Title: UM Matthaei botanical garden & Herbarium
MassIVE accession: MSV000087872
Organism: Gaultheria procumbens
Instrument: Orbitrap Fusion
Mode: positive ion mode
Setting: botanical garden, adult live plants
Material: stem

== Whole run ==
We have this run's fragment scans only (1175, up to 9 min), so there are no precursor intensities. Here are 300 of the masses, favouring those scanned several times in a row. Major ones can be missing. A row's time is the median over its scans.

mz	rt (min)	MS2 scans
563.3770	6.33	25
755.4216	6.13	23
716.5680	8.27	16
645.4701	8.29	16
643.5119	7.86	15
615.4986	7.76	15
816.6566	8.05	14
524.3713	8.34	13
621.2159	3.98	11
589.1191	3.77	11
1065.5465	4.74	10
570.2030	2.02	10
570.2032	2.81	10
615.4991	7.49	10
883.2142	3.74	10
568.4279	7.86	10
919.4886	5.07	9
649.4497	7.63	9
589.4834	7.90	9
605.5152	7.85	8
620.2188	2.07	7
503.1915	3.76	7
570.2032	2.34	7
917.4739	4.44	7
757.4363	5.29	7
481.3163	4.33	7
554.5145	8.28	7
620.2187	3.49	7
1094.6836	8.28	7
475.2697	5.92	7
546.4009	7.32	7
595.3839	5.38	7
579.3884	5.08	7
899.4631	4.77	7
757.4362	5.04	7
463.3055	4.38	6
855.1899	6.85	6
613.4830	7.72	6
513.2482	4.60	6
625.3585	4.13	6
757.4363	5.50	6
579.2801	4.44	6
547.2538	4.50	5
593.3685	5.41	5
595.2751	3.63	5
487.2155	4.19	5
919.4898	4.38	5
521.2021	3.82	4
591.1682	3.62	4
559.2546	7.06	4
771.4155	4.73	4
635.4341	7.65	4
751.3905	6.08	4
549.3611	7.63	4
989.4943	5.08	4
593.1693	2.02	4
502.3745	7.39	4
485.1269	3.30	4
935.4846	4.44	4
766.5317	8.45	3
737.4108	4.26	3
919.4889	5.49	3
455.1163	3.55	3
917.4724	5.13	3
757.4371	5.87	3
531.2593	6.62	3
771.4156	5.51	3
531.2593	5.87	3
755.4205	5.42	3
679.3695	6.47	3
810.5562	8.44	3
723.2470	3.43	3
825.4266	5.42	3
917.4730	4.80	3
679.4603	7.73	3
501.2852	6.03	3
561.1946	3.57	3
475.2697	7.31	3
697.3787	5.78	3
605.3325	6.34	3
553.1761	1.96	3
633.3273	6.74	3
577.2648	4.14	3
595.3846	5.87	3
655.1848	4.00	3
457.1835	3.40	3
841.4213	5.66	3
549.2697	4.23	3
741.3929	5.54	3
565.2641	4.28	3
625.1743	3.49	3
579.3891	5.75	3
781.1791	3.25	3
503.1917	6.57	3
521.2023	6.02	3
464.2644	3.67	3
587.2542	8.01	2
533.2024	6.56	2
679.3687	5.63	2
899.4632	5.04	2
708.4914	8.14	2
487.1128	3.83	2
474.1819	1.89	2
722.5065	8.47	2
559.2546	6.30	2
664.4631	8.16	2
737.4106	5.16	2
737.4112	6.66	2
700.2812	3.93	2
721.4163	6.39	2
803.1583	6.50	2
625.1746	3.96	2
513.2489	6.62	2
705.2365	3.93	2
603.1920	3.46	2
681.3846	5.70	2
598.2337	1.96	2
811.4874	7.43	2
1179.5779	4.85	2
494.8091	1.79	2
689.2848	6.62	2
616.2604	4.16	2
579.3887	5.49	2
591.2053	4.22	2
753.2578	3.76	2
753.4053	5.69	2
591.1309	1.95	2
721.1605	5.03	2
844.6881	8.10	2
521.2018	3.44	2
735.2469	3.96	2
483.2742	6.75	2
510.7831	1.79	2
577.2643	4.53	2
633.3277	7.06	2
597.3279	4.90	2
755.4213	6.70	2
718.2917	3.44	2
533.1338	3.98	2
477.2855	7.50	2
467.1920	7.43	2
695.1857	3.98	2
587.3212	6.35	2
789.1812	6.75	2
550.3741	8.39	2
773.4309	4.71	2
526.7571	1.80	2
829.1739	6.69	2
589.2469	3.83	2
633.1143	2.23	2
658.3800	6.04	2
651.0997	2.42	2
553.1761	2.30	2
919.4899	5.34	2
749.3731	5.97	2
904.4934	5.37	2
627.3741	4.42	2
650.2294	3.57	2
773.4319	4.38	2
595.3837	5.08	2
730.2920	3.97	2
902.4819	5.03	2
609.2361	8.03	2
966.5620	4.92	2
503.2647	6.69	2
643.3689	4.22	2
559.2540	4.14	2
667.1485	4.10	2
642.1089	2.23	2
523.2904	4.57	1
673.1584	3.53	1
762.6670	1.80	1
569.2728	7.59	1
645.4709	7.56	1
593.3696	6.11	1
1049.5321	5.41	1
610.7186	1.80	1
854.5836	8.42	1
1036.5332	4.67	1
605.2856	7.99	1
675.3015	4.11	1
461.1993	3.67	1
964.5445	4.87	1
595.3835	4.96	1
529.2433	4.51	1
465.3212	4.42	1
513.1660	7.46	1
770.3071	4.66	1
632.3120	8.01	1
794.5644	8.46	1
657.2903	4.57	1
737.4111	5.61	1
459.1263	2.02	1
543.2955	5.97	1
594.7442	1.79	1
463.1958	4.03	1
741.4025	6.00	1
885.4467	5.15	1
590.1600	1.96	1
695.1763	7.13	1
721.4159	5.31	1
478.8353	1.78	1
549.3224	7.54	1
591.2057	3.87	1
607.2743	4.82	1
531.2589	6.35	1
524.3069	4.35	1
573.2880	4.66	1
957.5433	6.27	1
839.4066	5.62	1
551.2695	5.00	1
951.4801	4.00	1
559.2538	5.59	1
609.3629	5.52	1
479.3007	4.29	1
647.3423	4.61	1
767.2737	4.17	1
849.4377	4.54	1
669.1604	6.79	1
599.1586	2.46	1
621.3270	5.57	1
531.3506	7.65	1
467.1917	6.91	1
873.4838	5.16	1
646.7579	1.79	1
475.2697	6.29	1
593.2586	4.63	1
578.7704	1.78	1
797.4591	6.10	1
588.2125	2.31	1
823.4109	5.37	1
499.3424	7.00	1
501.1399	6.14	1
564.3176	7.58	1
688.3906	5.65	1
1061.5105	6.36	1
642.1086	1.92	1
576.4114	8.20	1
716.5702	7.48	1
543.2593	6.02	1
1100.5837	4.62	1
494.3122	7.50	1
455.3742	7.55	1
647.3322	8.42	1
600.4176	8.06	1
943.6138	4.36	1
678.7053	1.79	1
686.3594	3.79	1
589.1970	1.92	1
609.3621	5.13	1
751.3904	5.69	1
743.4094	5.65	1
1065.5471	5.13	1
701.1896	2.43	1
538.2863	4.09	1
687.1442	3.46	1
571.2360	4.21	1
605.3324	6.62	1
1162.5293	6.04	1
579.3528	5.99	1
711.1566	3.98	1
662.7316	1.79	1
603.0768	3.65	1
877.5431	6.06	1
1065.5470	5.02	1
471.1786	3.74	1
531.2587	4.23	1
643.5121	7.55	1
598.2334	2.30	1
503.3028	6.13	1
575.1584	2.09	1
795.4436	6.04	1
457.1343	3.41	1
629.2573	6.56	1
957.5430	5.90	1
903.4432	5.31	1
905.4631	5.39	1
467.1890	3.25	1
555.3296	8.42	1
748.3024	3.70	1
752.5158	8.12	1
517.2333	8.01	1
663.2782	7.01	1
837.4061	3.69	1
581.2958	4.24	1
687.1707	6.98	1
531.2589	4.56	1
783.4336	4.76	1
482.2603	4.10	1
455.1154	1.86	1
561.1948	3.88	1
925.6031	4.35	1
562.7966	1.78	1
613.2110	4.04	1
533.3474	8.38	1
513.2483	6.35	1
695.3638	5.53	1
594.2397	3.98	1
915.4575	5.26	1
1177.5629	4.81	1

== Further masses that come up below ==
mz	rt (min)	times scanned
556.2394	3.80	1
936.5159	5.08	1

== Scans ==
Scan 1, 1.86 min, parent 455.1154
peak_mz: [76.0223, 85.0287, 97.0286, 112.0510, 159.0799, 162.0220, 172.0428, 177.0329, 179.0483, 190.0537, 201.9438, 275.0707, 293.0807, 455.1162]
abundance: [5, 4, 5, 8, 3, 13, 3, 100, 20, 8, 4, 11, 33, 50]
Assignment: Tentatively Asperulosidic acid, CC(=O)OCC1=CC(O)C2C(C(=O)O)=COC(OC3OC(CO)C(O)C(O)C3O)C12 or a related isomer (C18H24O12, [M+Na]+). (p = 0.65). Likely class: Prenol lipids. This scan alone may not settle the call.
Possible structures for C18H24O12 [M+Na]+ (probability): 0.15 Asperulosidic acid, CC(=O)OCC1=CC(O)C2C(C(=O)O)=COC(OC3OC(CO)C(O)C(O)C3O)C12; 0.09 6-O-Acetylscandoside, CC(=O)OC1C=C(CO)C2C(OC3OC(CO)C(O)C(O)C3O)OC=C(C(=O)O)C12; 0.05 CC(=O)OCC1=CC(O)C2C(C(=O)O)=COC(OC3C(CO)OC(O)C(O)C3O)C12; 0.71 other
Peak assignments: 85.0287 C4H5O2+; 97.0286 C5H5O2+; 179.0483 C13H7O+; 455.1162 C18H24NaO12+ (precursor)

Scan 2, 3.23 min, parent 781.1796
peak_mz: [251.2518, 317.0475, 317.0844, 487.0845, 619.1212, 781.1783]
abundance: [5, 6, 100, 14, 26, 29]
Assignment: Tentatively O=c1c(OC2OC(CO)C(O)C(O)C2OC2OCC(O)C(O)C2O)c(-c2ccc(O)c(O)c2)oc2cc(OC3OC(CO)C(O)C(O)C3O)cc(O)c12 or a related isomer (C32H38O21, [M+Na]+). (p = 0.53).
Possible structures for C32H38O21 [M+Na]+ (probability): 0.09 O=c1c(OC2OC(CO)C(O)C(O)C2OC2OCC(O)C(O)C2O)c(-c2ccc(O)c(O)c2)oc2cc(OC3OC(CO)C(O)C(O)C3O)cc(O)c12; 0.03 Peltatoside 7-O-beta-glucopyranoside, O=c1c(OC2OC(COC3OCC(O)C(O)C3O)C(O)C(O)C2O)c(-c2ccc(O)c(O)c2)oc2cc(OC3OC(CO)C(O)C(O)C3O)cc(O)c12; 0.88 other
Peak assignments: 317.0475 C10H14NaO10+; 317.0844 C11H18NaO9+; 487.0845 C21H20NaO12+; 781.1783 C32H38NaO21+ (precursor)

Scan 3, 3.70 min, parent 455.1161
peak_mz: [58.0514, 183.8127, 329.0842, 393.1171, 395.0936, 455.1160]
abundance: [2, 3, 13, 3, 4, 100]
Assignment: [M+Na]+ of C18H24O12; probably Licoagroside B, Cc1occc(=O)c1OC1OC(COC(=O)CC(C)(O)CC(=O)O)C(O)C(O)C1O or a near isomer. (p = 0.83). Likely class: Saccharolipids.
Peak assignments: 329.0842 C12H18NaO9+; 393.1171 C17H22NaO9+; 395.0936 C16H20NaO10+; 455.1160 C18H24NaO12+ (precursor)

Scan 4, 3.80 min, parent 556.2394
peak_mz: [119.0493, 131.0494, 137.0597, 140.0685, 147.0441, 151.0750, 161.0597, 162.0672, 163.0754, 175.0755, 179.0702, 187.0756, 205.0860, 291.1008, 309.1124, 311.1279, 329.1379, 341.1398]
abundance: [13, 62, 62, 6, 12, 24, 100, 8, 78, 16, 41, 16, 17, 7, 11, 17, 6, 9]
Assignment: Tentatively COc1cc(C(OC2OC(CO)C(O)C(O)C2O)C(CO)Oc2ccc(C=CCO)cc2OC)ccc1O or a related isomer (C26H34O12, [M+NH4]+). (p = 0.53).
Peak assignments: 119.0493 C8H7O+; 131.0494 C9H7O+; 137.0597 C8H9O2+; 147.0441 C9H7O2+; 151.0750 C9H11O2+; 161.0597 C10H9O2+; 163.0754 C10H11O2+; 175.0755 C11H11O2+; 179.0702 C10H11O3+; 187.0756 C12H11O2+; 205.0860 C12H13O3+; 291.1008 C19H15O3+; 329.1379 C19H21O5+

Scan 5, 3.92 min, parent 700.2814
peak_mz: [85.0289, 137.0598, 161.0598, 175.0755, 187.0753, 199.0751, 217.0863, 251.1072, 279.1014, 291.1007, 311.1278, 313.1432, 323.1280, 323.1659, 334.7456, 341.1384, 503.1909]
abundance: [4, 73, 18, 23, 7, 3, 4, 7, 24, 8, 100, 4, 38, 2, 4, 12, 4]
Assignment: Tentatively COc1cc(C2Oc3c(OC)cc(C=CCOC4OC(CO)C(O)C(O)C4O)cc3C2CO)ccc1OC1OC(CO)C(O)C(O)C1O or a related isomer (C32H42O16, [M+NH4]+). (p = 0.53). Likely class: 2-arylbenzofuran flavonoids.
Peak assignments: 137.0598 C8H9O2+; 161.0598 C10H9O2+; 175.0755 C11H11O2+; 187.0753 C12H11O2+; 251.1072 C17H15O2+; 279.1014 C18H15O3+; 291.1007 C19H15O3+; 311.1278 C19H19O4+; 323.1280 C20H19O4+; 341.1384 C20H21O5+

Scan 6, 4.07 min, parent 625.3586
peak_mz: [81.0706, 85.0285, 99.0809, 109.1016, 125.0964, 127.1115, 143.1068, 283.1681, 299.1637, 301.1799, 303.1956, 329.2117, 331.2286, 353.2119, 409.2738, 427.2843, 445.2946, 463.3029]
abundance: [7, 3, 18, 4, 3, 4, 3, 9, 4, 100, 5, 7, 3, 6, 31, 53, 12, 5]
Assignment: C33H54O12, [M+H-H2O]+, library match (level 2). SMILES CC(C)(CCC(O)C(C)(O)C1CCC2(O)C3=CC(=O)C4CC(O)C(O)CC4(C)C3CCC12C)OC1OC(CO)C(O)C(O)C1O Isomers are not excluded. Belongs to Lipids and lipid-like molecules > Steroids and steroid derivatives.
Peak assignments: 81.0706 C6H9+; 99.0809 C6H11O+; 125.0964 C8H13O+; 127.1115 C8H15O+; 143.1068 C8H15O2+; 283.1681 C19H23O2+; 299.1637 C19H23O3+; 301.1799 C19H25O3+; 303.1956 C19H27O3+; 329.2117 C21H29O3+; 427.2843 C27H39O4+; 445.2946 C27H41O5+

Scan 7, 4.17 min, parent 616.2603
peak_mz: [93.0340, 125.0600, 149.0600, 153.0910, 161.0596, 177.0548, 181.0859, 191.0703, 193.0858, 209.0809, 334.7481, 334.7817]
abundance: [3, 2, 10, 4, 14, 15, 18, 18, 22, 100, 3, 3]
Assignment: Tentatively COc1cc(C=CCO)cc(OC)c1OC(CO)C(O)c1cc(OC)c(OC2OC(CO)C(O)C(O)C2O)c(OC)c1 or a related isomer (C28H38O14, [M+NH4]+). (p = 0.52).
Possible structures for C28H38O14 [M+NH4]+ (probability): 0.11 COc1cc(C=CCO)cc(OC)c1OC(CO)C(O)c1cc(OC)c(OC2OC(CO)C(O)C(O)C2O)c(OC)c1; 0.09 COc1cc(C(O)C(COC2OC(CO)C(O)C(O)C2O)Oc2c(OC)cc(C=CCO)cc2OC)cc(OC)c1O; 0.04 COc1cc(C(O)C(CO)Oc2c(OC)cc(C=CCOC3OC(CO)C(O)C(O)C3O)cc2OC)cc(OC)c1O; 0.03 COc1cc(C(O)C(COC2C(O)OC(CO)C(O)C2O)Oc2c(OC)cc(C=CCO)cc2OC)cc(OC)c1O; 0.73 other
Peak assignments: 149.0600 C9H9O2+; 153.0910 C9H13O2+; 161.0596 C10H9O2+; 177.0548 C10H9O3+; 181.0859 C10H13O3+; 191.0703 C11H11O3+; 193.0858 C11H13O3+; 209.0809 C11H13O4+

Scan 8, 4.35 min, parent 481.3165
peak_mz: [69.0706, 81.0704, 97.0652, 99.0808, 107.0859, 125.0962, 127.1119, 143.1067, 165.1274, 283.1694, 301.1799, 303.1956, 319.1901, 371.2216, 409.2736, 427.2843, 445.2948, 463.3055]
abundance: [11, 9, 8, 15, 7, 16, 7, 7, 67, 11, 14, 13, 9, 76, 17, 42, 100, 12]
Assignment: Neutral formula C27H44O7 ([M+H]+); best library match Ecdysterone, SMILES CC(C)(O)CCC(O)C(C)(O)C1CCC2(O)C3=CC(=O)C4CC(O)C(O)CC4(C)C3CCC12C. Could also be CC(C)(O)CCC(O)C(C)(O)C1CCC2(O)C3=C(CCC12C)C1(C)CC(O)C(O)CC1C(=O)C3.
Peak assignments: 69.0706 C5H9+; 81.0704 C6H9+; 97.0652 C6H9O+; 99.0808 C6H11O+; 107.0859 C8H11+; 125.0962 C8H13O+; 127.1119 C8H15O+; 143.1067 C8H15O2+; 165.1274 C11H17O+; 303.1956 C19H27O3+; 319.1901 C19H27O4+; 409.2736 C27H37O3+; 427.2843 C27H39O4+; 445.2948 C27H41O5+; 463.3055 C27H43O6+

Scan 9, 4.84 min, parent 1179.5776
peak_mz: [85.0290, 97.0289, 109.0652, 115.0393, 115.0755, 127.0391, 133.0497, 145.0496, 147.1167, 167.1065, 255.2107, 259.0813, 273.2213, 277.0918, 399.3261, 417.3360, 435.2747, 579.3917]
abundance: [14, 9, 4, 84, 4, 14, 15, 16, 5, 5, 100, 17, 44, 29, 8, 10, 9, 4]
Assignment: Tentatively CC1CCC2(OC1)OC1CC3C4CCC5CC(OC6OC(CO)C(OC7OC(CO)C(O)C(OC8OC(CO)C(O)C(O)C8O)C7OC7OC(CO)C(O)C(O)C7OC7OCC(O)C(O)C7O)C(O)C6O)CCC5(C)C4CCC3(C)C1C2C or a related isomer (C56H92O27, [M+H-H2O]+). (p = 0.52). Likely class: Steroids and steroid derivatives.
Peak assignments: 85.0290 C4H5O2+; 97.0289 C5H5O2+; 115.0393 C5H7O3+; 127.0391 C6H7O3+; 133.0497 C5H9O4+; 145.0496 C6H9O4+; 147.1167 C11H15+; 167.1065 C10H15O2+; 255.2107 C19H27+; 259.0813 C11H15O7+; 273.2213 C19H29O+; 277.0918 C11H17O8+; 399.3261 C27H43O2+; 417.3360 C27H45O3+; 435.2747 C25H39O6+

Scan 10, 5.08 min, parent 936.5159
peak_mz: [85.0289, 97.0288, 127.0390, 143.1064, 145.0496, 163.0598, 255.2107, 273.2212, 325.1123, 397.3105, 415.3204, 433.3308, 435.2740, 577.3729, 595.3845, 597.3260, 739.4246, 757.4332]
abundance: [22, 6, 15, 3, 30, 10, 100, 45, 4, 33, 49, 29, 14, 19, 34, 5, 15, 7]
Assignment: Tentatively C=C(CCC1(O)OC2CC3C4CCC5CC(OC6OC(CO)C(O)C(O)C6OC6OC(CO)C(O)C(O)C6O)CCC5(C)C4CCC3(C)C2C1C)COC1OC(CO)C(O)C(O)C1O or a related isomer (C45H74O19, [M+NH4]+). (p = 0.51). Likely class: Steroids and steroid derivatives.
Peak assignments: 85.0289 C4H5O2+; 97.0288 C5H5O2+; 127.0390 C6H7O3+; 145.0496 C6H9O4+; 163.0598 C6H11O5+; 255.2107 C19H27+; 273.2212 C19H29O+; 325.1123 C12H21O10+; 397.3105 C27H41O2+; 415.3204 C27H43O3+; 433.3308 C27H45O4+; 435.2740 C25H39O6+; 577.3729 C33H53O8+; 595.3845 C33H55O9+; 597.3260 C31H49O11+; 739.4246 C39H63O13+; 757.4332 C39H65O14+

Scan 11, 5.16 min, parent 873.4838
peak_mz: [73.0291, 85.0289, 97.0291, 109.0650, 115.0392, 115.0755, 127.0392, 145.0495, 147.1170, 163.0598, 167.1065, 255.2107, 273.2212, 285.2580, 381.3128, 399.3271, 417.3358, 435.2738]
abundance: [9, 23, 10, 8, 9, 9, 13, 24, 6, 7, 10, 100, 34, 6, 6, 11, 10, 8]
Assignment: Tentatively CC1CCC2(OC1)OC1CC3C4CCC5CC(OC6OC(COC7OCC(O)C(O)C7O)C(OC7OC(CO)C(O)C(O)C7O)C(O)C6O)CCC5(C)C4CCC3(C)C1C2C or a related isomer (C44H72O17, [M+H]+). (p = 0.52). Likely class: Steroids and steroid derivatives.
Peak assignments: 73.0291 C3H5O2+; 85.0289 C4H5O2+; 97.0291 C5H5O2+; 109.0650 C7H9O+; 115.0392 C5H7O3+; 115.0755 C6H11O2+; 127.0392 C6H7O3+; 145.0495 C6H9O4+; 147.1170 C11H15+; 163.0598 C6H11O5+; 167.1065 C10H15O2+; 255.2107 C19H27+; 273.2212 C19H29O+; 285.2580 C21H33+; 399.3271 C27H43O2+; 417.3358 C27H45O3+; 435.2738 C25H39O6+

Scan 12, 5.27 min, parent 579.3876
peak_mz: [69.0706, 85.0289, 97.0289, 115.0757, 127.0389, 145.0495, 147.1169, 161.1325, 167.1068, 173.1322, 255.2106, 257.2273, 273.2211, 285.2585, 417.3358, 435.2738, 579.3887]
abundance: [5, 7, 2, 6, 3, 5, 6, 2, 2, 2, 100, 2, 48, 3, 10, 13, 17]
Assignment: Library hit: Timosaponin a1; C33H54O8; [M+H]+; CC1CCC2(OC1)OC1CC3C4CCC5CC(OC6OC(CO)C(O)C(O)C6O)CCC5(C)C4CCC3(C)C1C2C. A positional isomer or stereoisomer could give the same spectrum. Class: Steroids and steroid derivatives.
Peak assignments: 69.0706 C5H9+; 85.0289 C4H5O2+; 115.0757 C6H11O2+; 127.0389 C6H7O3+; 145.0495 C6H9O4+; 147.1169 C11H15+; 255.2106 C19H27+; 273.2211 C19H29O+; 285.2585 C21H33+; 435.2738 C25H39O6+; 579.3887 C33H55O8+ (precursor)

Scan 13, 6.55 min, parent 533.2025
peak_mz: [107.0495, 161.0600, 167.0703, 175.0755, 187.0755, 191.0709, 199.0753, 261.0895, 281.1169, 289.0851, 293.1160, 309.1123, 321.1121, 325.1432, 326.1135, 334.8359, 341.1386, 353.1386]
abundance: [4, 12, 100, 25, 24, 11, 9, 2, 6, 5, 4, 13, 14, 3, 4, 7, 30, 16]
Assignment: Tentatively COc1cc(C2Oc3c(OC)cc(C=CCO)cc3C2COC2OC(CO)C(O)C(O)C2O)cc(OC)c1O or a related isomer (C27H34O12, [M+H-H2O]+). (p = 0.51). Likely class: 2-arylbenzofuran flavonoids.
Peak assignments: 161.0600 C10H9O2+; 167.0703 C9H11O3+; 175.0755 C11H11O2+; 187.0755 C12H11O2+; 191.0709 C11H11O3+; 199.0753 C13H11O2+; 281.1169 C18H17O3+; 289.0851 C19H13O3+; 309.1123 C19H17O4+; 321.1121 C20H17O4+; 341.1386 C20H21O5+; 353.1386 C21H21O5+

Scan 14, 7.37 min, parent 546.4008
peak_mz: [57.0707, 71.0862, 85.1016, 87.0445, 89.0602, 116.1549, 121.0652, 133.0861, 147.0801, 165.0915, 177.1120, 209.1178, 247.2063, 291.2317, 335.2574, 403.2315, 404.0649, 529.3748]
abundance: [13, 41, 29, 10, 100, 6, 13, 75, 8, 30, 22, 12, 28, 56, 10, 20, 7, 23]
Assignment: [M+NH4]+ of C29H52O8; best candidate, uncertain: CCCCCCCCCc1ccc(OCCOCCOCCOCCOCCOCCOCCO)cc1. (p = 0.55). Likely class: Phenol ethers.
Possible structures for C29H52O8 [M+NH4]+ (probability): 0.55 CCCCCCCCCc1ccc(OCCOCCOCCOCCOCCOCCOCCO)cc1; 0.09 CCCCCCC(C)(C)c1ccc(OCCOCCOCCOCCOCCOCCOCCO)cc1; 0.04 CCC(C)CCC(CC)c1ccc(OCCOCCOCCOCCOCCOCCOCCO)cc1; 0.32 other
Peak assignments: 57.0707 C4H9+; 71.0862 C5H11+; 85.1016 C6H13+; 87.0445 C4H7O2+; 121.0652 C8H9O+; 147.0801 C10H11O+; 165.0915 C10H13O2+; 209.1178 C12H17O3+; 247.2063 C17H27O+; 291.2317 C19H31O2+; 403.2315 C20H35O8+; 529.3748 C29H53O8+

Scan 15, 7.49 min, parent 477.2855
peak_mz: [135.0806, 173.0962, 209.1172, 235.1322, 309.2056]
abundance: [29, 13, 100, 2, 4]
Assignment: [M+H]+ of C27H40O7, probably CCCCOCCOCC(O)COc1ccc(C(C)(C)c2ccc(OCC(O)CO)cc2)cc1. (p = 0.73). Likely class: Benzene and substituted derivatives.
Possible structures for C27H40O7 [M+H]+ (probability): 0.73 CCCCOCCOCC(O)COc1ccc(C(C)(C)c2ccc(OCC(O)CO)cc2)cc1; 0.27 other
Peak assignments: 135.0806 C9H11O+; 173.0962 C12H13O+; 209.1172 C12H17O3+ (piece *C(C)(C)c1ccc(OCC(O)CO)cc1)

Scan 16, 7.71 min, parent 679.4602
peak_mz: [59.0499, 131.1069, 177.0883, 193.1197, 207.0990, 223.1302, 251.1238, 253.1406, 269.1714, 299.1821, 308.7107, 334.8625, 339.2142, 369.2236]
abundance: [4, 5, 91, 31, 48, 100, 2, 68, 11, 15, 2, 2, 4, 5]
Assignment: [M+Na]+ of C33H68O12, probably PPG (11), CC(O)COC(C)COC(C)COC(C)COC(C)COC(C)COC(C)COC(C)COC(C)COC(C)COC(C)CO. Another ion of the same compound would help confirm this. (p = 0.84).
Peak assignments: 131.1069 C7H15O2+; 269.1714 C13H26NaO4+; 299.1821 C14H28NaO5+

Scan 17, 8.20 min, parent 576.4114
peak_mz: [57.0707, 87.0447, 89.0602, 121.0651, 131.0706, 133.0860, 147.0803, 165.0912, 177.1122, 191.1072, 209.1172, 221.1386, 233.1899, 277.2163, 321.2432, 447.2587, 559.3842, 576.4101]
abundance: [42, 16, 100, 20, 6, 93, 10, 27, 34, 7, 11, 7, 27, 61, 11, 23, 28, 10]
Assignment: [M+NH4]+ of C30H54O9; best candidate, uncertain: Anapoe-X-114, CC(C)(C)CC(C)(C)c1ccc(OCCOCCOCCOCCOCCOCCOCCOCCO)cc1. (p = 0.54).
Possible structures for C30H54O9 [M+NH4]+ (probability): 0.54 Anapoe-X-114, CC(C)(C)CC(C)(C)c1ccc(OCCOCCOCCOCCOCCOCCOCCOCCO)cc1; 0.11 CCCCCCCCc1ccc(OCCOCCOCCOCCOCCOCCOCCOCCO)cc1; 0.35 other
Peak assignments: 57.0707 C4H9+; 87.0447 C4H7O2+; 89.0602 C4H9O2+; 121.0651 C8H9O+; 131.0706 C6H11O3+; 133.0860 C6H13O3+; 147.0803 C10H11O+; 165.0912 C10H13O2+; 177.1122 C8H17O4+; 191.1072 C12H15O2+; 209.1172 C12H17O3+; 221.1386 C10H21O5+; 233.1899 C16H25O+; 277.2163 C18H29O2+; 447.2587 C22H39O9+; 559.3842 C30H55O9+; 576.4101 C30H58NO9+ (precursor)

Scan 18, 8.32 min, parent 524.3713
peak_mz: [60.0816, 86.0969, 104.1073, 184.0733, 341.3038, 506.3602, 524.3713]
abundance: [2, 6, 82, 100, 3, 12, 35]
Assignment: Fragments are those of a lysophosphatidylcholine. Mass fits LPC 18:0, C26H54NO7P, as [M+H]+.
Peak assignments: 86.0969 C5H12N+; 104.1073 C5H14NO+; 184.0733 C5H15NO4P+; 506.3602 C26H53NO6P+; 524.3713 C26H55NO7P+ (precursor)

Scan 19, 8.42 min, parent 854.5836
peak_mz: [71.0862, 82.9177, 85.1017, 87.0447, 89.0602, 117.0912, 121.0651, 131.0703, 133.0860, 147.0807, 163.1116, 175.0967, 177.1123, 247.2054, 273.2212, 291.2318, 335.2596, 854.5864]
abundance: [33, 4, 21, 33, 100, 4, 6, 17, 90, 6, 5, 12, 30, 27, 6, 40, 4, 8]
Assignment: Tentatively CCCCCCCCCc1ccc(OCCOCCOCCOCCOCCOCCOCCOCCOCCOCCOCCOCCOCCOCCO)cc1 or a related isomer (C43H80O15, [M+NH4]+). (p = 0.52).
Possible structures for C43H80O15 [M+NH4]+ (probability): 0.33 CCCCCCCCCc1ccc(OCCOCCOCCOCCOCCOCCOCCOCCOCCOCCOCCOCCOCCOCCO)cc1; 0.06 CCC(C)CCC(CC)c1ccc(OCCOCCOCCOCCOCCOCCOCCOCCOCCOCCOCCOCCOCCOCCO)cc1; 0.04 CCCCCCC(C)(C)c1ccc(OCCOCCOCCOCCOCCOCCOCCOCCOCCOCCOCCOCCOCCOCCO)cc1; 0.57 other
Peak assignments: 71.0862 C5H11+; 85.1017 C6H13+; 87.0447 C4H7O2+; 89.0602 C4H9O2+; 121.0651 C8H9O+; 131.0703 C6H11O3+; 133.0860 C6H13O3+; 147.0807 C10H11O+; 163.1116 C11H15O+; 175.0967 C8H15O4+; 177.1123 C8H17O4+; 247.2054 C17H27O+; 273.2212 C19H29O+; 291.2318 C19H31O2+; 854.5864 C43H84NO15+ (precursor)

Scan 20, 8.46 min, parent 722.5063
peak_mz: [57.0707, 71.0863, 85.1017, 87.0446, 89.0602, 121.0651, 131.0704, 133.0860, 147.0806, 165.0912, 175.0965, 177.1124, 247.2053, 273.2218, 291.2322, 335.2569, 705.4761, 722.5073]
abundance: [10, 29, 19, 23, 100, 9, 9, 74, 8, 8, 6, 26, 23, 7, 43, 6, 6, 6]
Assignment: Tentatively CCCCCCCCCc1ccc(OCCOCCOCCOCCOCCOCCOCCOCCOCCOCCOCCO)cc1 or a related isomer (C37H68O12, [M+NH4]+). (p = 0.52). Likely class: Phenol ethers.
Possible structures for C37H68O12 [M+NH4]+ (probability): 0.37 CCCCCCCCCc1ccc(OCCOCCOCCOCCOCCOCCOCCOCCOCCOCCOCCO)cc1; 0.11 CCCCCCC(C)(C)c1ccc(OCCOCCOCCOCCOCCOCCOCCOCCOCCOCCOCCO)cc1; 0.06 CCC(C)CCC(CC)c1ccc(OCCOCCOCCOCCOCCOCCOCCOCCOCCOCCOCCO)cc1; 0.46 other
Peak assignments: 57.0707 C4H9+; 71.0863 C5H11+; 85.1017 C6H13+; 87.0446 C4H7O2+; 89.0602 C4H9O2+; 121.0651 C8H9O+; 131.0704 C6H11O3+; 133.0860 C6H13O3+; 147.0806 C10H11O+; 165.0912 C10H13O2+; 175.0965 C8H15O4+; 177.1124 C8H17O4+; 247.2053 C17H27O+; 273.2218 C19H29O+; 291.2322 C19H31O2+; 335.2569 C21H35O3+; 705.4761 C37H69O12+; 722.5073 C37H72NO12+ (precursor)

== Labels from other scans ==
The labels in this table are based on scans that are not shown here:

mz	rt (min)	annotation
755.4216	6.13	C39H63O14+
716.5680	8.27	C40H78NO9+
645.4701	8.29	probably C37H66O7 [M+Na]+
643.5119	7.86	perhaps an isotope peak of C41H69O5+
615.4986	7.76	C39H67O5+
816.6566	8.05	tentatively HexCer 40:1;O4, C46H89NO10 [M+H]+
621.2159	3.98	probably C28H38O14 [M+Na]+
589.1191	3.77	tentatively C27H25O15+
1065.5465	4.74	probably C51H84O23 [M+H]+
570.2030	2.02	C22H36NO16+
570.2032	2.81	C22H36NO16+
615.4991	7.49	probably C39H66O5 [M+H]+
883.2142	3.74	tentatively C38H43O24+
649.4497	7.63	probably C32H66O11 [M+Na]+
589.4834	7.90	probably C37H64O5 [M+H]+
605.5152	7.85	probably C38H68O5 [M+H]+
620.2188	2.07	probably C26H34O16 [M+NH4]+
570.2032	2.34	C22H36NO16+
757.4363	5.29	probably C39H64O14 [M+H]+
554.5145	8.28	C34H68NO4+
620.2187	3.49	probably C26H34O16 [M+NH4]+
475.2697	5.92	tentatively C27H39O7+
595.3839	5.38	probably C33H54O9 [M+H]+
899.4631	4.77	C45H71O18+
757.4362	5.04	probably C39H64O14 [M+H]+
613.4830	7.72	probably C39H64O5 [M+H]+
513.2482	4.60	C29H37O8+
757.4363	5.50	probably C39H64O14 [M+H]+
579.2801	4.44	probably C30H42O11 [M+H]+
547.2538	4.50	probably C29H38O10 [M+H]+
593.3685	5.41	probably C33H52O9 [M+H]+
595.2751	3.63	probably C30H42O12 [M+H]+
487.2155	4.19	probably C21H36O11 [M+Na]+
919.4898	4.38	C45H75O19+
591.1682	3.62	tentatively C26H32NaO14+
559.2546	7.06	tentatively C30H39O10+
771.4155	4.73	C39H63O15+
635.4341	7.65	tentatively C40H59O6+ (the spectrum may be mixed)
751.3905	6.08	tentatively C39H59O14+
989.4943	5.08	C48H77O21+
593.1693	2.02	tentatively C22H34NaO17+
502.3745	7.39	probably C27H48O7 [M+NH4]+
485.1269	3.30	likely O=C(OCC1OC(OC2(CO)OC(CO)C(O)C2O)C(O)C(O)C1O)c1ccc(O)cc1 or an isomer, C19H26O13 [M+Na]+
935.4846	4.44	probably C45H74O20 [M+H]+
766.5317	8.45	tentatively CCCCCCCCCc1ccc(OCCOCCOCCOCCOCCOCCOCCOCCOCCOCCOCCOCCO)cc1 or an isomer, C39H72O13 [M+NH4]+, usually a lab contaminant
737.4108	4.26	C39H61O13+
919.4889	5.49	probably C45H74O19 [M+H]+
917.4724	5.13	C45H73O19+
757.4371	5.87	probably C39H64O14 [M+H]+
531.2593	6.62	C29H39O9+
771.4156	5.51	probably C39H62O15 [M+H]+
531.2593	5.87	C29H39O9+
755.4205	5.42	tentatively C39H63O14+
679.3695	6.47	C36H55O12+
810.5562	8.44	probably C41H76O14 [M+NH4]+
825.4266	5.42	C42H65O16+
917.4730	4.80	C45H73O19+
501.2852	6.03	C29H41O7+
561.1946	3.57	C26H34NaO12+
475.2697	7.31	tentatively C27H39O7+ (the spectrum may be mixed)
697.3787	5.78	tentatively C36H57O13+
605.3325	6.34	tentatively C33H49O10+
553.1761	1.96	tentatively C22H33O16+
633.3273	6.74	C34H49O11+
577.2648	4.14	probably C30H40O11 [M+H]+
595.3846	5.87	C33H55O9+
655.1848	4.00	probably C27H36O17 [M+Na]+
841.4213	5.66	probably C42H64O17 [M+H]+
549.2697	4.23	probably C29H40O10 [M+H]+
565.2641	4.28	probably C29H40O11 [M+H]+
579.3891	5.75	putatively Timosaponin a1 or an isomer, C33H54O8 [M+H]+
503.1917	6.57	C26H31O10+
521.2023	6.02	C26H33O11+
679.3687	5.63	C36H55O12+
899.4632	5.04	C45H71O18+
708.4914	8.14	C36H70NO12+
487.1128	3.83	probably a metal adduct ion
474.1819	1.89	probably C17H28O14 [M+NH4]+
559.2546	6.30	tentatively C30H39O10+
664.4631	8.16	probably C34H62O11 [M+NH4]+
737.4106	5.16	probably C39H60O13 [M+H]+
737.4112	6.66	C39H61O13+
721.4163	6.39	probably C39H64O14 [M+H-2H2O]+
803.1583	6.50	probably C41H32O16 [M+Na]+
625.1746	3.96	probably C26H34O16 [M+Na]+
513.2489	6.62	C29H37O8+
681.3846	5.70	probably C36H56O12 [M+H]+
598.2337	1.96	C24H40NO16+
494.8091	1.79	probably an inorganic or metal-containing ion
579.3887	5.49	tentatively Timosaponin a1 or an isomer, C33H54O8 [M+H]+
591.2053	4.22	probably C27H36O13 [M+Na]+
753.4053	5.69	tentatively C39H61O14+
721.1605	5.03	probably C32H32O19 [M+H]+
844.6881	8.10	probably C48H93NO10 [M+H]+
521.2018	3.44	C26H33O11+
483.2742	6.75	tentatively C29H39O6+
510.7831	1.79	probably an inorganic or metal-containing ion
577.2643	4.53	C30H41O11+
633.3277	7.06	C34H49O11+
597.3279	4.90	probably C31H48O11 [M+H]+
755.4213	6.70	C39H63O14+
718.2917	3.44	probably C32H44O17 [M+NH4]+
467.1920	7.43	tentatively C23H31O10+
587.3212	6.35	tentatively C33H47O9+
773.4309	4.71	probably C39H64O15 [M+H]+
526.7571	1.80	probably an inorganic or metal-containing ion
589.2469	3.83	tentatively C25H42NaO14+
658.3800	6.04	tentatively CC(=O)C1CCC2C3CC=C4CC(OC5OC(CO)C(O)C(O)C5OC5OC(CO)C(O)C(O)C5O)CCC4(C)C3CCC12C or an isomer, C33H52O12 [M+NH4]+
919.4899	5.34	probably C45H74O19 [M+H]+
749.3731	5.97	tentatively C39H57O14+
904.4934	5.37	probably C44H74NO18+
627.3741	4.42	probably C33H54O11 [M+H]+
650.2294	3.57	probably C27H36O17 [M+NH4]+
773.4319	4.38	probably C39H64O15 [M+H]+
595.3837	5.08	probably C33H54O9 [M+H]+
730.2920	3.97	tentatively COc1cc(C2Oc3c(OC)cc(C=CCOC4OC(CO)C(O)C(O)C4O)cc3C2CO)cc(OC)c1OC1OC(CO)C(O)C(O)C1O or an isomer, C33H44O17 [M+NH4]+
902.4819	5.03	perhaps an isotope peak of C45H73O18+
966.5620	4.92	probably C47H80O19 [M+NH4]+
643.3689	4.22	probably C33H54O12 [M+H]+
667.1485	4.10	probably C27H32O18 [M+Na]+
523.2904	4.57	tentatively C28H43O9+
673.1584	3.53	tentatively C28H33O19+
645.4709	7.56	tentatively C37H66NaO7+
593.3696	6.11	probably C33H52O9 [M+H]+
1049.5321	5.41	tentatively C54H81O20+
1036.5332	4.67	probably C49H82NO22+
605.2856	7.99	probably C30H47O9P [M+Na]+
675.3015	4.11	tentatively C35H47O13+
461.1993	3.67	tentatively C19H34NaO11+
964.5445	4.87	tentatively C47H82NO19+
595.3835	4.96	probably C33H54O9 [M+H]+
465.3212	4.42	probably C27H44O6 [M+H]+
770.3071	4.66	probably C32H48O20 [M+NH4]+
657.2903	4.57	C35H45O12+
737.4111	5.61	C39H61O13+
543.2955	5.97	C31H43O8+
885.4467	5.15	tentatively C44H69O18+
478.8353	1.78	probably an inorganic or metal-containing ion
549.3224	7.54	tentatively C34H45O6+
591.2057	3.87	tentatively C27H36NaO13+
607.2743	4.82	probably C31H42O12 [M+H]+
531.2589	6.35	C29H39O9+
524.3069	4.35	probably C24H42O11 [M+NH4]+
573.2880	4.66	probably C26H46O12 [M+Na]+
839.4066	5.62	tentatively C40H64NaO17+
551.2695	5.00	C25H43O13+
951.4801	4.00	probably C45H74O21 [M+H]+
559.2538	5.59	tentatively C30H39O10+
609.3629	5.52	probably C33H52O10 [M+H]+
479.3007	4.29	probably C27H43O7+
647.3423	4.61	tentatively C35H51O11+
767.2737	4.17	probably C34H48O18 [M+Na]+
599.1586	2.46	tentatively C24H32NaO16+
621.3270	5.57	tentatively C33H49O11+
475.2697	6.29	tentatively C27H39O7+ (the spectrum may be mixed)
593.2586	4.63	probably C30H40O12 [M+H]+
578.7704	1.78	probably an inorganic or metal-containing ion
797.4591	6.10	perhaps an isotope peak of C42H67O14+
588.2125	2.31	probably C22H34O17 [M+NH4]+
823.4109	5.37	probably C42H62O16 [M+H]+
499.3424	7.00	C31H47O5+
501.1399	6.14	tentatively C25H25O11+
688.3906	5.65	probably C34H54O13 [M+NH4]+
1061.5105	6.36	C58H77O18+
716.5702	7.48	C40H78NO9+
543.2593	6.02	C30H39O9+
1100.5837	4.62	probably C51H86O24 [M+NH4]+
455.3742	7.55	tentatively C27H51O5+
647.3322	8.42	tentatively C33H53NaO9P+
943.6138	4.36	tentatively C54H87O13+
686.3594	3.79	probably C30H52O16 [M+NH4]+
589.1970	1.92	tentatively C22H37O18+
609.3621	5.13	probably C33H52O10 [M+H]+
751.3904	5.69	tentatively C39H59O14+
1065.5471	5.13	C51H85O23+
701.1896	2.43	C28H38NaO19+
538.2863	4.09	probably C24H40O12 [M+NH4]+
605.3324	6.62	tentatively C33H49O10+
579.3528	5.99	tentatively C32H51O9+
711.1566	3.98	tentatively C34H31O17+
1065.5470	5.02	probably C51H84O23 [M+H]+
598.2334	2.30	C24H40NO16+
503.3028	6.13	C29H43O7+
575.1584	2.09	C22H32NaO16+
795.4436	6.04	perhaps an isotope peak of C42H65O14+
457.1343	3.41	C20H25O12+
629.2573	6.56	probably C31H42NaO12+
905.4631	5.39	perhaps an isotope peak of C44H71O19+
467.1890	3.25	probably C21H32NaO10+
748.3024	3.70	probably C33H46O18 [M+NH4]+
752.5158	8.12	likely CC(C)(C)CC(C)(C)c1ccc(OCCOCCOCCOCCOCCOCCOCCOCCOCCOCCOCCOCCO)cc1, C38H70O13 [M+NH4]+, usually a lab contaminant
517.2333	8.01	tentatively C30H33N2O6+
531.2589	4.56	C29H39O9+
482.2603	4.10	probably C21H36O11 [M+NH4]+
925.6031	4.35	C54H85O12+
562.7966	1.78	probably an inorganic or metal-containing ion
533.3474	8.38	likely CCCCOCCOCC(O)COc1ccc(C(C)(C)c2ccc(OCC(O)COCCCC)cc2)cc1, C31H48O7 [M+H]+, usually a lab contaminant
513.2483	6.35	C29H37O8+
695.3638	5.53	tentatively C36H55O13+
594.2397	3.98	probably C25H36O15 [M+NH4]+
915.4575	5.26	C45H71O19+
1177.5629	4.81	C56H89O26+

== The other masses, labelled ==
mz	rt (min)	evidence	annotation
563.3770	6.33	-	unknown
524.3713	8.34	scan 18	LPC 18:0, C26H54NO7P [M+H]+
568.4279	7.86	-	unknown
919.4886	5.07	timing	probably [M+H]+ of the molecule that gives 936.5159 (C45H74O19)
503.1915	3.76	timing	probably [M+H-2H2O]+ of the molecule that gives 556.2394 (C26H34O12)
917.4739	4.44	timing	probably [M+H-H2O]+ of the molecule that gives 935.4846 (C45H74O20)
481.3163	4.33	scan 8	putatively Ecdysterone or an isomer, C27H44O7 [M+H]+
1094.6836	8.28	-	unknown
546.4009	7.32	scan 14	tentatively CCCCCCCCCc1ccc(OCCOCCOCCOCCOCCOCCOCCO)cc1, C29H52O8 [M+NH4]+, usually a lab contaminant
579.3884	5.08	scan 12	putatively Timosaponin a1 or an isomer, C33H54O8 [M+H]+
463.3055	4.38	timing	probably [M+H-H2O]+ of the molecule that gives 481.3163 (putatively Ecdysterone or an isomer)
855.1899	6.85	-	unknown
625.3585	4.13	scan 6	putatively CC(C)(CCC(O)C(C)(O)C1CCC2(O)C3=CC(=O)C4CC(O)C(O)CC4(C)C3CCC12C)OC1OC(CO)C(O)C(O)C1O or an isomer, C33H54O12 [M+H-H2O]+
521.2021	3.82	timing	probably [M+H-H2O]+ of the molecule that gives 556.2394 (C26H34O12)
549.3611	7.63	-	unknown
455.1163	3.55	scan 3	likely Licoagroside B or an isomer, C18H24O12 [M+Na]+
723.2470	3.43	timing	probably [M+Na]+ of the molecule that gives 718.2917 (C32H44O17)
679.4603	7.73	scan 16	likely PPG (11), C33H68O12 [M+Na]+, usually a lab contaminant
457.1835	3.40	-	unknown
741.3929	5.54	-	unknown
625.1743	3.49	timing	probably [M+Na]+ of the molecule that gives 620.2187 (C26H34O16)
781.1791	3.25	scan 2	tentatively O=c1c(OC2OC(CO)C(O)C(O)C2OC2OCC(O)C(O)C2O)c(-c2ccc(O)c(O)c2)oc2cc(OC3OC(CO)C(O)C(O)C3O)cc(O)c12 or an isomer, C32H38O21 [M+Na]+
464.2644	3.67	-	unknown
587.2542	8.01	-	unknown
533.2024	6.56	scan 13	tentatively COc1cc(C2Oc3c(OC)cc(C=CCO)cc3C2COC2OC(CO)C(O)C(O)C2O)cc(OC)c1O or an isomer, C27H34O12 [M+H-H2O]+
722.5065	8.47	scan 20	tentatively CCCCCCCCCc1ccc(OCCOCCOCCOCCOCCOCCOCCOCCOCCOCCOCCO)cc1 or an isomer, C37H68O12 [M+NH4]+, usually a lab contaminant
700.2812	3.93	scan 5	tentatively COc1cc(C2Oc3c(OC)cc(C=CCOC4OC(CO)C(O)C(O)C4O)cc3C2CO)ccc1OC1OC(CO)C(O)C(O)C1O or an isomer, C32H42O16 [M+NH4]+
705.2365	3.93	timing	probably [M+Na]+ of the molecule that gives 700.2812 (C32H42O16)
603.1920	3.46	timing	probably [M+H]+ of the molecule that gives 620.2187 (C26H34O16)
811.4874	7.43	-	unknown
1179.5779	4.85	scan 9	tentatively CC1CCC2(OC1)OC1CC3C4CCC5CC(OC6OC(CO)C(OC7OC(CO)C(O)C(OC8OC(CO)C(O)C(O)C8O)C7OC7OC(CO)C(O)C(O)C7OC7OCC(O)C(O)C7O)C(O)C6O)CCC5(C)C4CCC3(C)C1C2C or an isomer, C56H92O27 [M+H-H2O]+
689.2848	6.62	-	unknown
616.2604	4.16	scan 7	tentatively COc1cc(C=CCO)cc(OC)c1OC(CO)C(O)c1cc(OC)c(OC2OC(CO)C(O)C(O)C2O)c(OC)c1 or an isomer, C28H38O14 [M+NH4]+
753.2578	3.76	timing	probably [M+Na]+ of the molecule that gives 748.3024 (C33H46O18)
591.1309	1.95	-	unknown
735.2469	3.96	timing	probably [M+Na]+ of the molecule that gives 730.2920 (C33H44O17)
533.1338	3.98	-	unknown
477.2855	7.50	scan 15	likely CCCCOCCOCC(O)COc1ccc(C(C)(C)c2ccc(OCC(O)CO)cc2)cc1, C27H40O7 [M+H]+, usually a lab contaminant
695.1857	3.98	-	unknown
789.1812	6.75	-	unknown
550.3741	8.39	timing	probably [M+NH4]+ of the molecule that gives 533.3474 (C31H48O7), usually a lab contaminant
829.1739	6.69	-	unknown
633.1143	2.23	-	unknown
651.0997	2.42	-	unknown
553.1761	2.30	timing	probably [M+H-H2O]+ of the molecule that gives 588.2125 (C22H34O17)
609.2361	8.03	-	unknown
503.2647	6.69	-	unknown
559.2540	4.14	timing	probably [M+H-H2O]+ of the molecule that gives 577.2648 (C30H40O11)
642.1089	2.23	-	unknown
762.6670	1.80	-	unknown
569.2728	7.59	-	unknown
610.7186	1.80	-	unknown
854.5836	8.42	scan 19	tentatively CCCCCCCCCc1ccc(OCCOCCOCCOCCOCCOCCOCCOCCOCCOCCOCCOCCOCCOCCO)cc1 or an isomer, C43H80O15 [M+NH4]+, usually a lab contaminant
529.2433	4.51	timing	probably [M+H-H2O]+ of the molecule that gives 547.2538 (C29H38O10)
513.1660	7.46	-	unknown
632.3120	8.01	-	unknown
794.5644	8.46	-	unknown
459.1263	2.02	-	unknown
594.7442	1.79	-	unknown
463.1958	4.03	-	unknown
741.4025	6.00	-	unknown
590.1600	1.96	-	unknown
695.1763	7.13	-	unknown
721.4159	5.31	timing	probably [M+H-2H2O]+ of the molecule that gives 757.4363 (C39H64O14)
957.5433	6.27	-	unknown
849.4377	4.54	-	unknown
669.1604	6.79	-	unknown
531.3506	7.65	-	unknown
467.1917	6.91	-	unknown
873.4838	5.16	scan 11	tentatively CC1CCC2(OC1)OC1CC3C4CCC5CC(OC6OC(COC7OCC(O)C(O)C7O)C(OC7OC(CO)C(O)C(O)C7O)C(O)C6O)CCC5(C)C4CCC3(C)C1C2C or an isomer, C44H72O17 [M+H]+
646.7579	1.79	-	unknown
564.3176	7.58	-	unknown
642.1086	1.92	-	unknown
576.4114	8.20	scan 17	tentatively Anapoe-X-114, C30H54O9 [M+NH4]+, usually a lab contaminant
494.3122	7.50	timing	probably [M+NH4]+ of the molecule that gives 477.2855 (C27H40O7), usually a lab contaminant
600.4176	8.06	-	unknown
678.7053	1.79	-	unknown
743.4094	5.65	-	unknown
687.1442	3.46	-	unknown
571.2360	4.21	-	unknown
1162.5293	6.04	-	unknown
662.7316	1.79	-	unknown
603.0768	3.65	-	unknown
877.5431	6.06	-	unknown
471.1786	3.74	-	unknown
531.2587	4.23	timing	probably [M+H-H2O]+ of the molecule that gives 549.2697 (C29H40O10)
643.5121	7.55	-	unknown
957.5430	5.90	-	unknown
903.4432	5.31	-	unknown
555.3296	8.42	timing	probably [M+Na]+ of the molecule that gives 533.3474 (C31H48O7), usually a lab contaminant
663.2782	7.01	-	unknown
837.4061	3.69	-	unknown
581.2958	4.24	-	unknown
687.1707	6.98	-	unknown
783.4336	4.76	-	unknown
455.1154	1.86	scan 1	tentatively Asperulosidic acid or an isomer, C18H24O12 [M+Na]+
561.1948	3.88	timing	probably [M+Na]+ of the molecule that gives 556.2394 (C26H34O12)
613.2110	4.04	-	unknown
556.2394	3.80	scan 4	tentatively COc1cc(C(OC2OC(CO)C(O)C(O)C2O)C(CO)Oc2ccc(C=CCO)cc2OC)ccc1O or an isomer, C26H34O12 [M+NH4]+
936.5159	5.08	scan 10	tentatively C=C(CCC1(O)OC2CC3C4CCC5CC(OC6OC(CO)C(O)C(O)C6OC6OC(CO)C(O)C(O)C6O)CCC5(C)C4CCC3(C)C2C1C)COC1OC(CO)C(O)C(O)C1O or an isomer, C45H74O19 [M+NH4]+

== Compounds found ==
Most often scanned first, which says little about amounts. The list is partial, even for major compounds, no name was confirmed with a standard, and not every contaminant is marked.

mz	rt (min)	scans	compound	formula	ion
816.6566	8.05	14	tentatively HexCer 40:1;O4	C46H89NO10	[M+H]+
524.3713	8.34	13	LPC 18:0	C26H54NO7P	[M+H]+
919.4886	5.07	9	tentatively C=C(CCC1(O)OC2CC3C4CCC5CC(OC6OC(CO)C(O)C(O)C6OC6OC(CO)C(O)C(O)C6O)CCC5(C)C4CCC3(C)C2C1C)COC1OC(CO)C(O)C(O)C1O or an isomer	C45H74O19	probably [M+H]+
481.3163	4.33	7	putatively Ecdysterone or an isomer	C27H44O7	[M+H]+
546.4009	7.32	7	tentatively CCCCCCCCCc1ccc(OCCOCCOCCOCCOCCOCCOCCO)cc1, usually a lab contaminant	C29H52O8	[M+NH4]+
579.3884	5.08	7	putatively Timosaponin a1 or an isomer	C33H54O8	[M+H]+
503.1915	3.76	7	tentatively COc1cc(C(OC2OC(CO)C(O)C(O)C2O)C(CO)Oc2ccc(C=CCO)cc2OC)ccc1O or an isomer	C26H34O12	probably [M+H-2H2O]+
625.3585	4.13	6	putatively CC(C)(CCC(O)C(C)(O)C1CCC2(O)C3=CC(=O)C4CC(O)C(O)CC4(C)C3CCC12C)OC1OC(CO)C(O)C(O)C1O or an isomer	C33H54O12	[M+H-H2O]+
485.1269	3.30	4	likely O=C(OCC1OC(OC2(CO)OC(CO)C(O)C2O)C(O)C(O)C1O)c1ccc(O)cc1 or an isomer	C19H26O13	[M+Na]+
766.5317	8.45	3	tentatively CCCCCCCCCc1ccc(OCCOCCOCCOCCOCCOCCOCCOCCOCCOCCOCCOCCO)cc1 or an isomer, usually a lab contaminant	C39H72O13	[M+NH4]+
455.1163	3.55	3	likely Licoagroside B or an isomer	C18H24O12	[M+Na]+
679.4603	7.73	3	likely PPG (11), usually a lab contaminant	C33H68O12	[M+Na]+
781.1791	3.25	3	tentatively O=c1c(OC2OC(CO)C(O)C(O)C2OC2OCC(O)C(O)C2O)c(-c2ccc(O)c(O)c2)oc2cc(OC3OC(CO)C(O)C(O)C3O)cc(O)c12 or an isomer	C32H38O21	[M+Na]+
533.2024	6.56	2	tentatively COc1cc(C2Oc3c(OC)cc(C=CCO)cc3C2COC2OC(CO)C(O)C(O)C2O)cc(OC)c1O or an isomer	C27H34O12	[M+H-H2O]+
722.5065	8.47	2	tentatively CCCCCCCCCc1ccc(OCCOCCOCCOCCOCCOCCOCCOCCOCCOCCOCCO)cc1 or an isomer, usually a lab contaminant	C37H68O12	[M+NH4]+
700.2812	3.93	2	tentatively COc1cc(C2Oc3c(OC)cc(C=CCOC4OC(CO)C(O)C(O)C4O)cc3C2CO)ccc1OC1OC(CO)C(O)C(O)C1O or an isomer	C32H42O16	[M+NH4]+
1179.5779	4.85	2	tentatively CC1CCC2(OC1)OC1CC3C4CCC5CC(OC6OC(CO)C(OC7OC(CO)C(O)C(OC8OC(CO)C(O)C(O)C8O)C7OC7OC(CO)C(O)C(O)C7OC7OCC(O)C(O)C7O)C(O)C6O)CCC5(C)C4CCC3(C)C1C2C or an isomer	C56H92O27	[M+H-H2O]+
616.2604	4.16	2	tentatively COc1cc(C=CCO)cc(OC)c1OC(CO)C(O)c1cc(OC)c(OC2OC(CO)C(O)C(O)C2O)c(OC)c1 or an isomer	C28H38O14	[M+NH4]+
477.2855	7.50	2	likely CCCCOCCOCC(O)COc1ccc(C(C)(C)c2ccc(OCC(O)CO)cc2)cc1, usually a lab contaminant	C27H40O7	[M+H]+
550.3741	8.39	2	likely CCCCOCCOCC(O)COc1ccc(C(C)(C)c2ccc(OCC(O)COCCCC)cc2)cc1, usually a lab contaminant	C31H48O7	probably [M+NH4]+
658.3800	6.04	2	tentatively CC(=O)C1CCC2C3CC=C4CC(OC5OC(CO)C(O)C(O)C5OC5OC(CO)C(O)C(O)C5O)CCC4(C)C3CCC12C or an isomer	C33H52O12	[M+NH4]+
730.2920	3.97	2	tentatively COc1cc(C2Oc3c(OC)cc(C=CCOC4OC(CO)C(O)C(O)C4O)cc3C2CO)cc(OC)c1OC1OC(CO)C(O)C(O)C1O or an isomer	C33H44O17	[M+NH4]+
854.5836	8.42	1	tentatively CCCCCCCCCc1ccc(OCCOCCOCCOCCOCCOCCOCCOCCOCCOCCOCCOCCOCCOCCO)cc1 or an isomer, usually a lab contaminant	C43H80O15	[M+NH4]+
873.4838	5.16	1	tentatively CC1CCC2(OC1)OC1CC3C4CCC5CC(OC6OC(COC7OCC(O)C(O)C7O)C(OC7OC(CO)C(O)C(O)C7O)C(O)C6O)CCC5(C)C4CCC3(C)C1C2C or an isomer	C44H72O17	[M+H]+
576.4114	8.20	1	tentatively Anapoe-X-114, usually a lab contaminant	C30H54O9	[M+NH4]+
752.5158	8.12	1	likely CC(C)(C)CC(C)(C)c1ccc(OCCOCCOCCOCCOCCOCCOCCOCCOCCOCCOCCOCCO)cc1, usually a lab contaminant	C38H70O13	[M+NH4]+
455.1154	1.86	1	tentatively Asperulosidic acid or an isomer	C18H24O12	[M+Na]+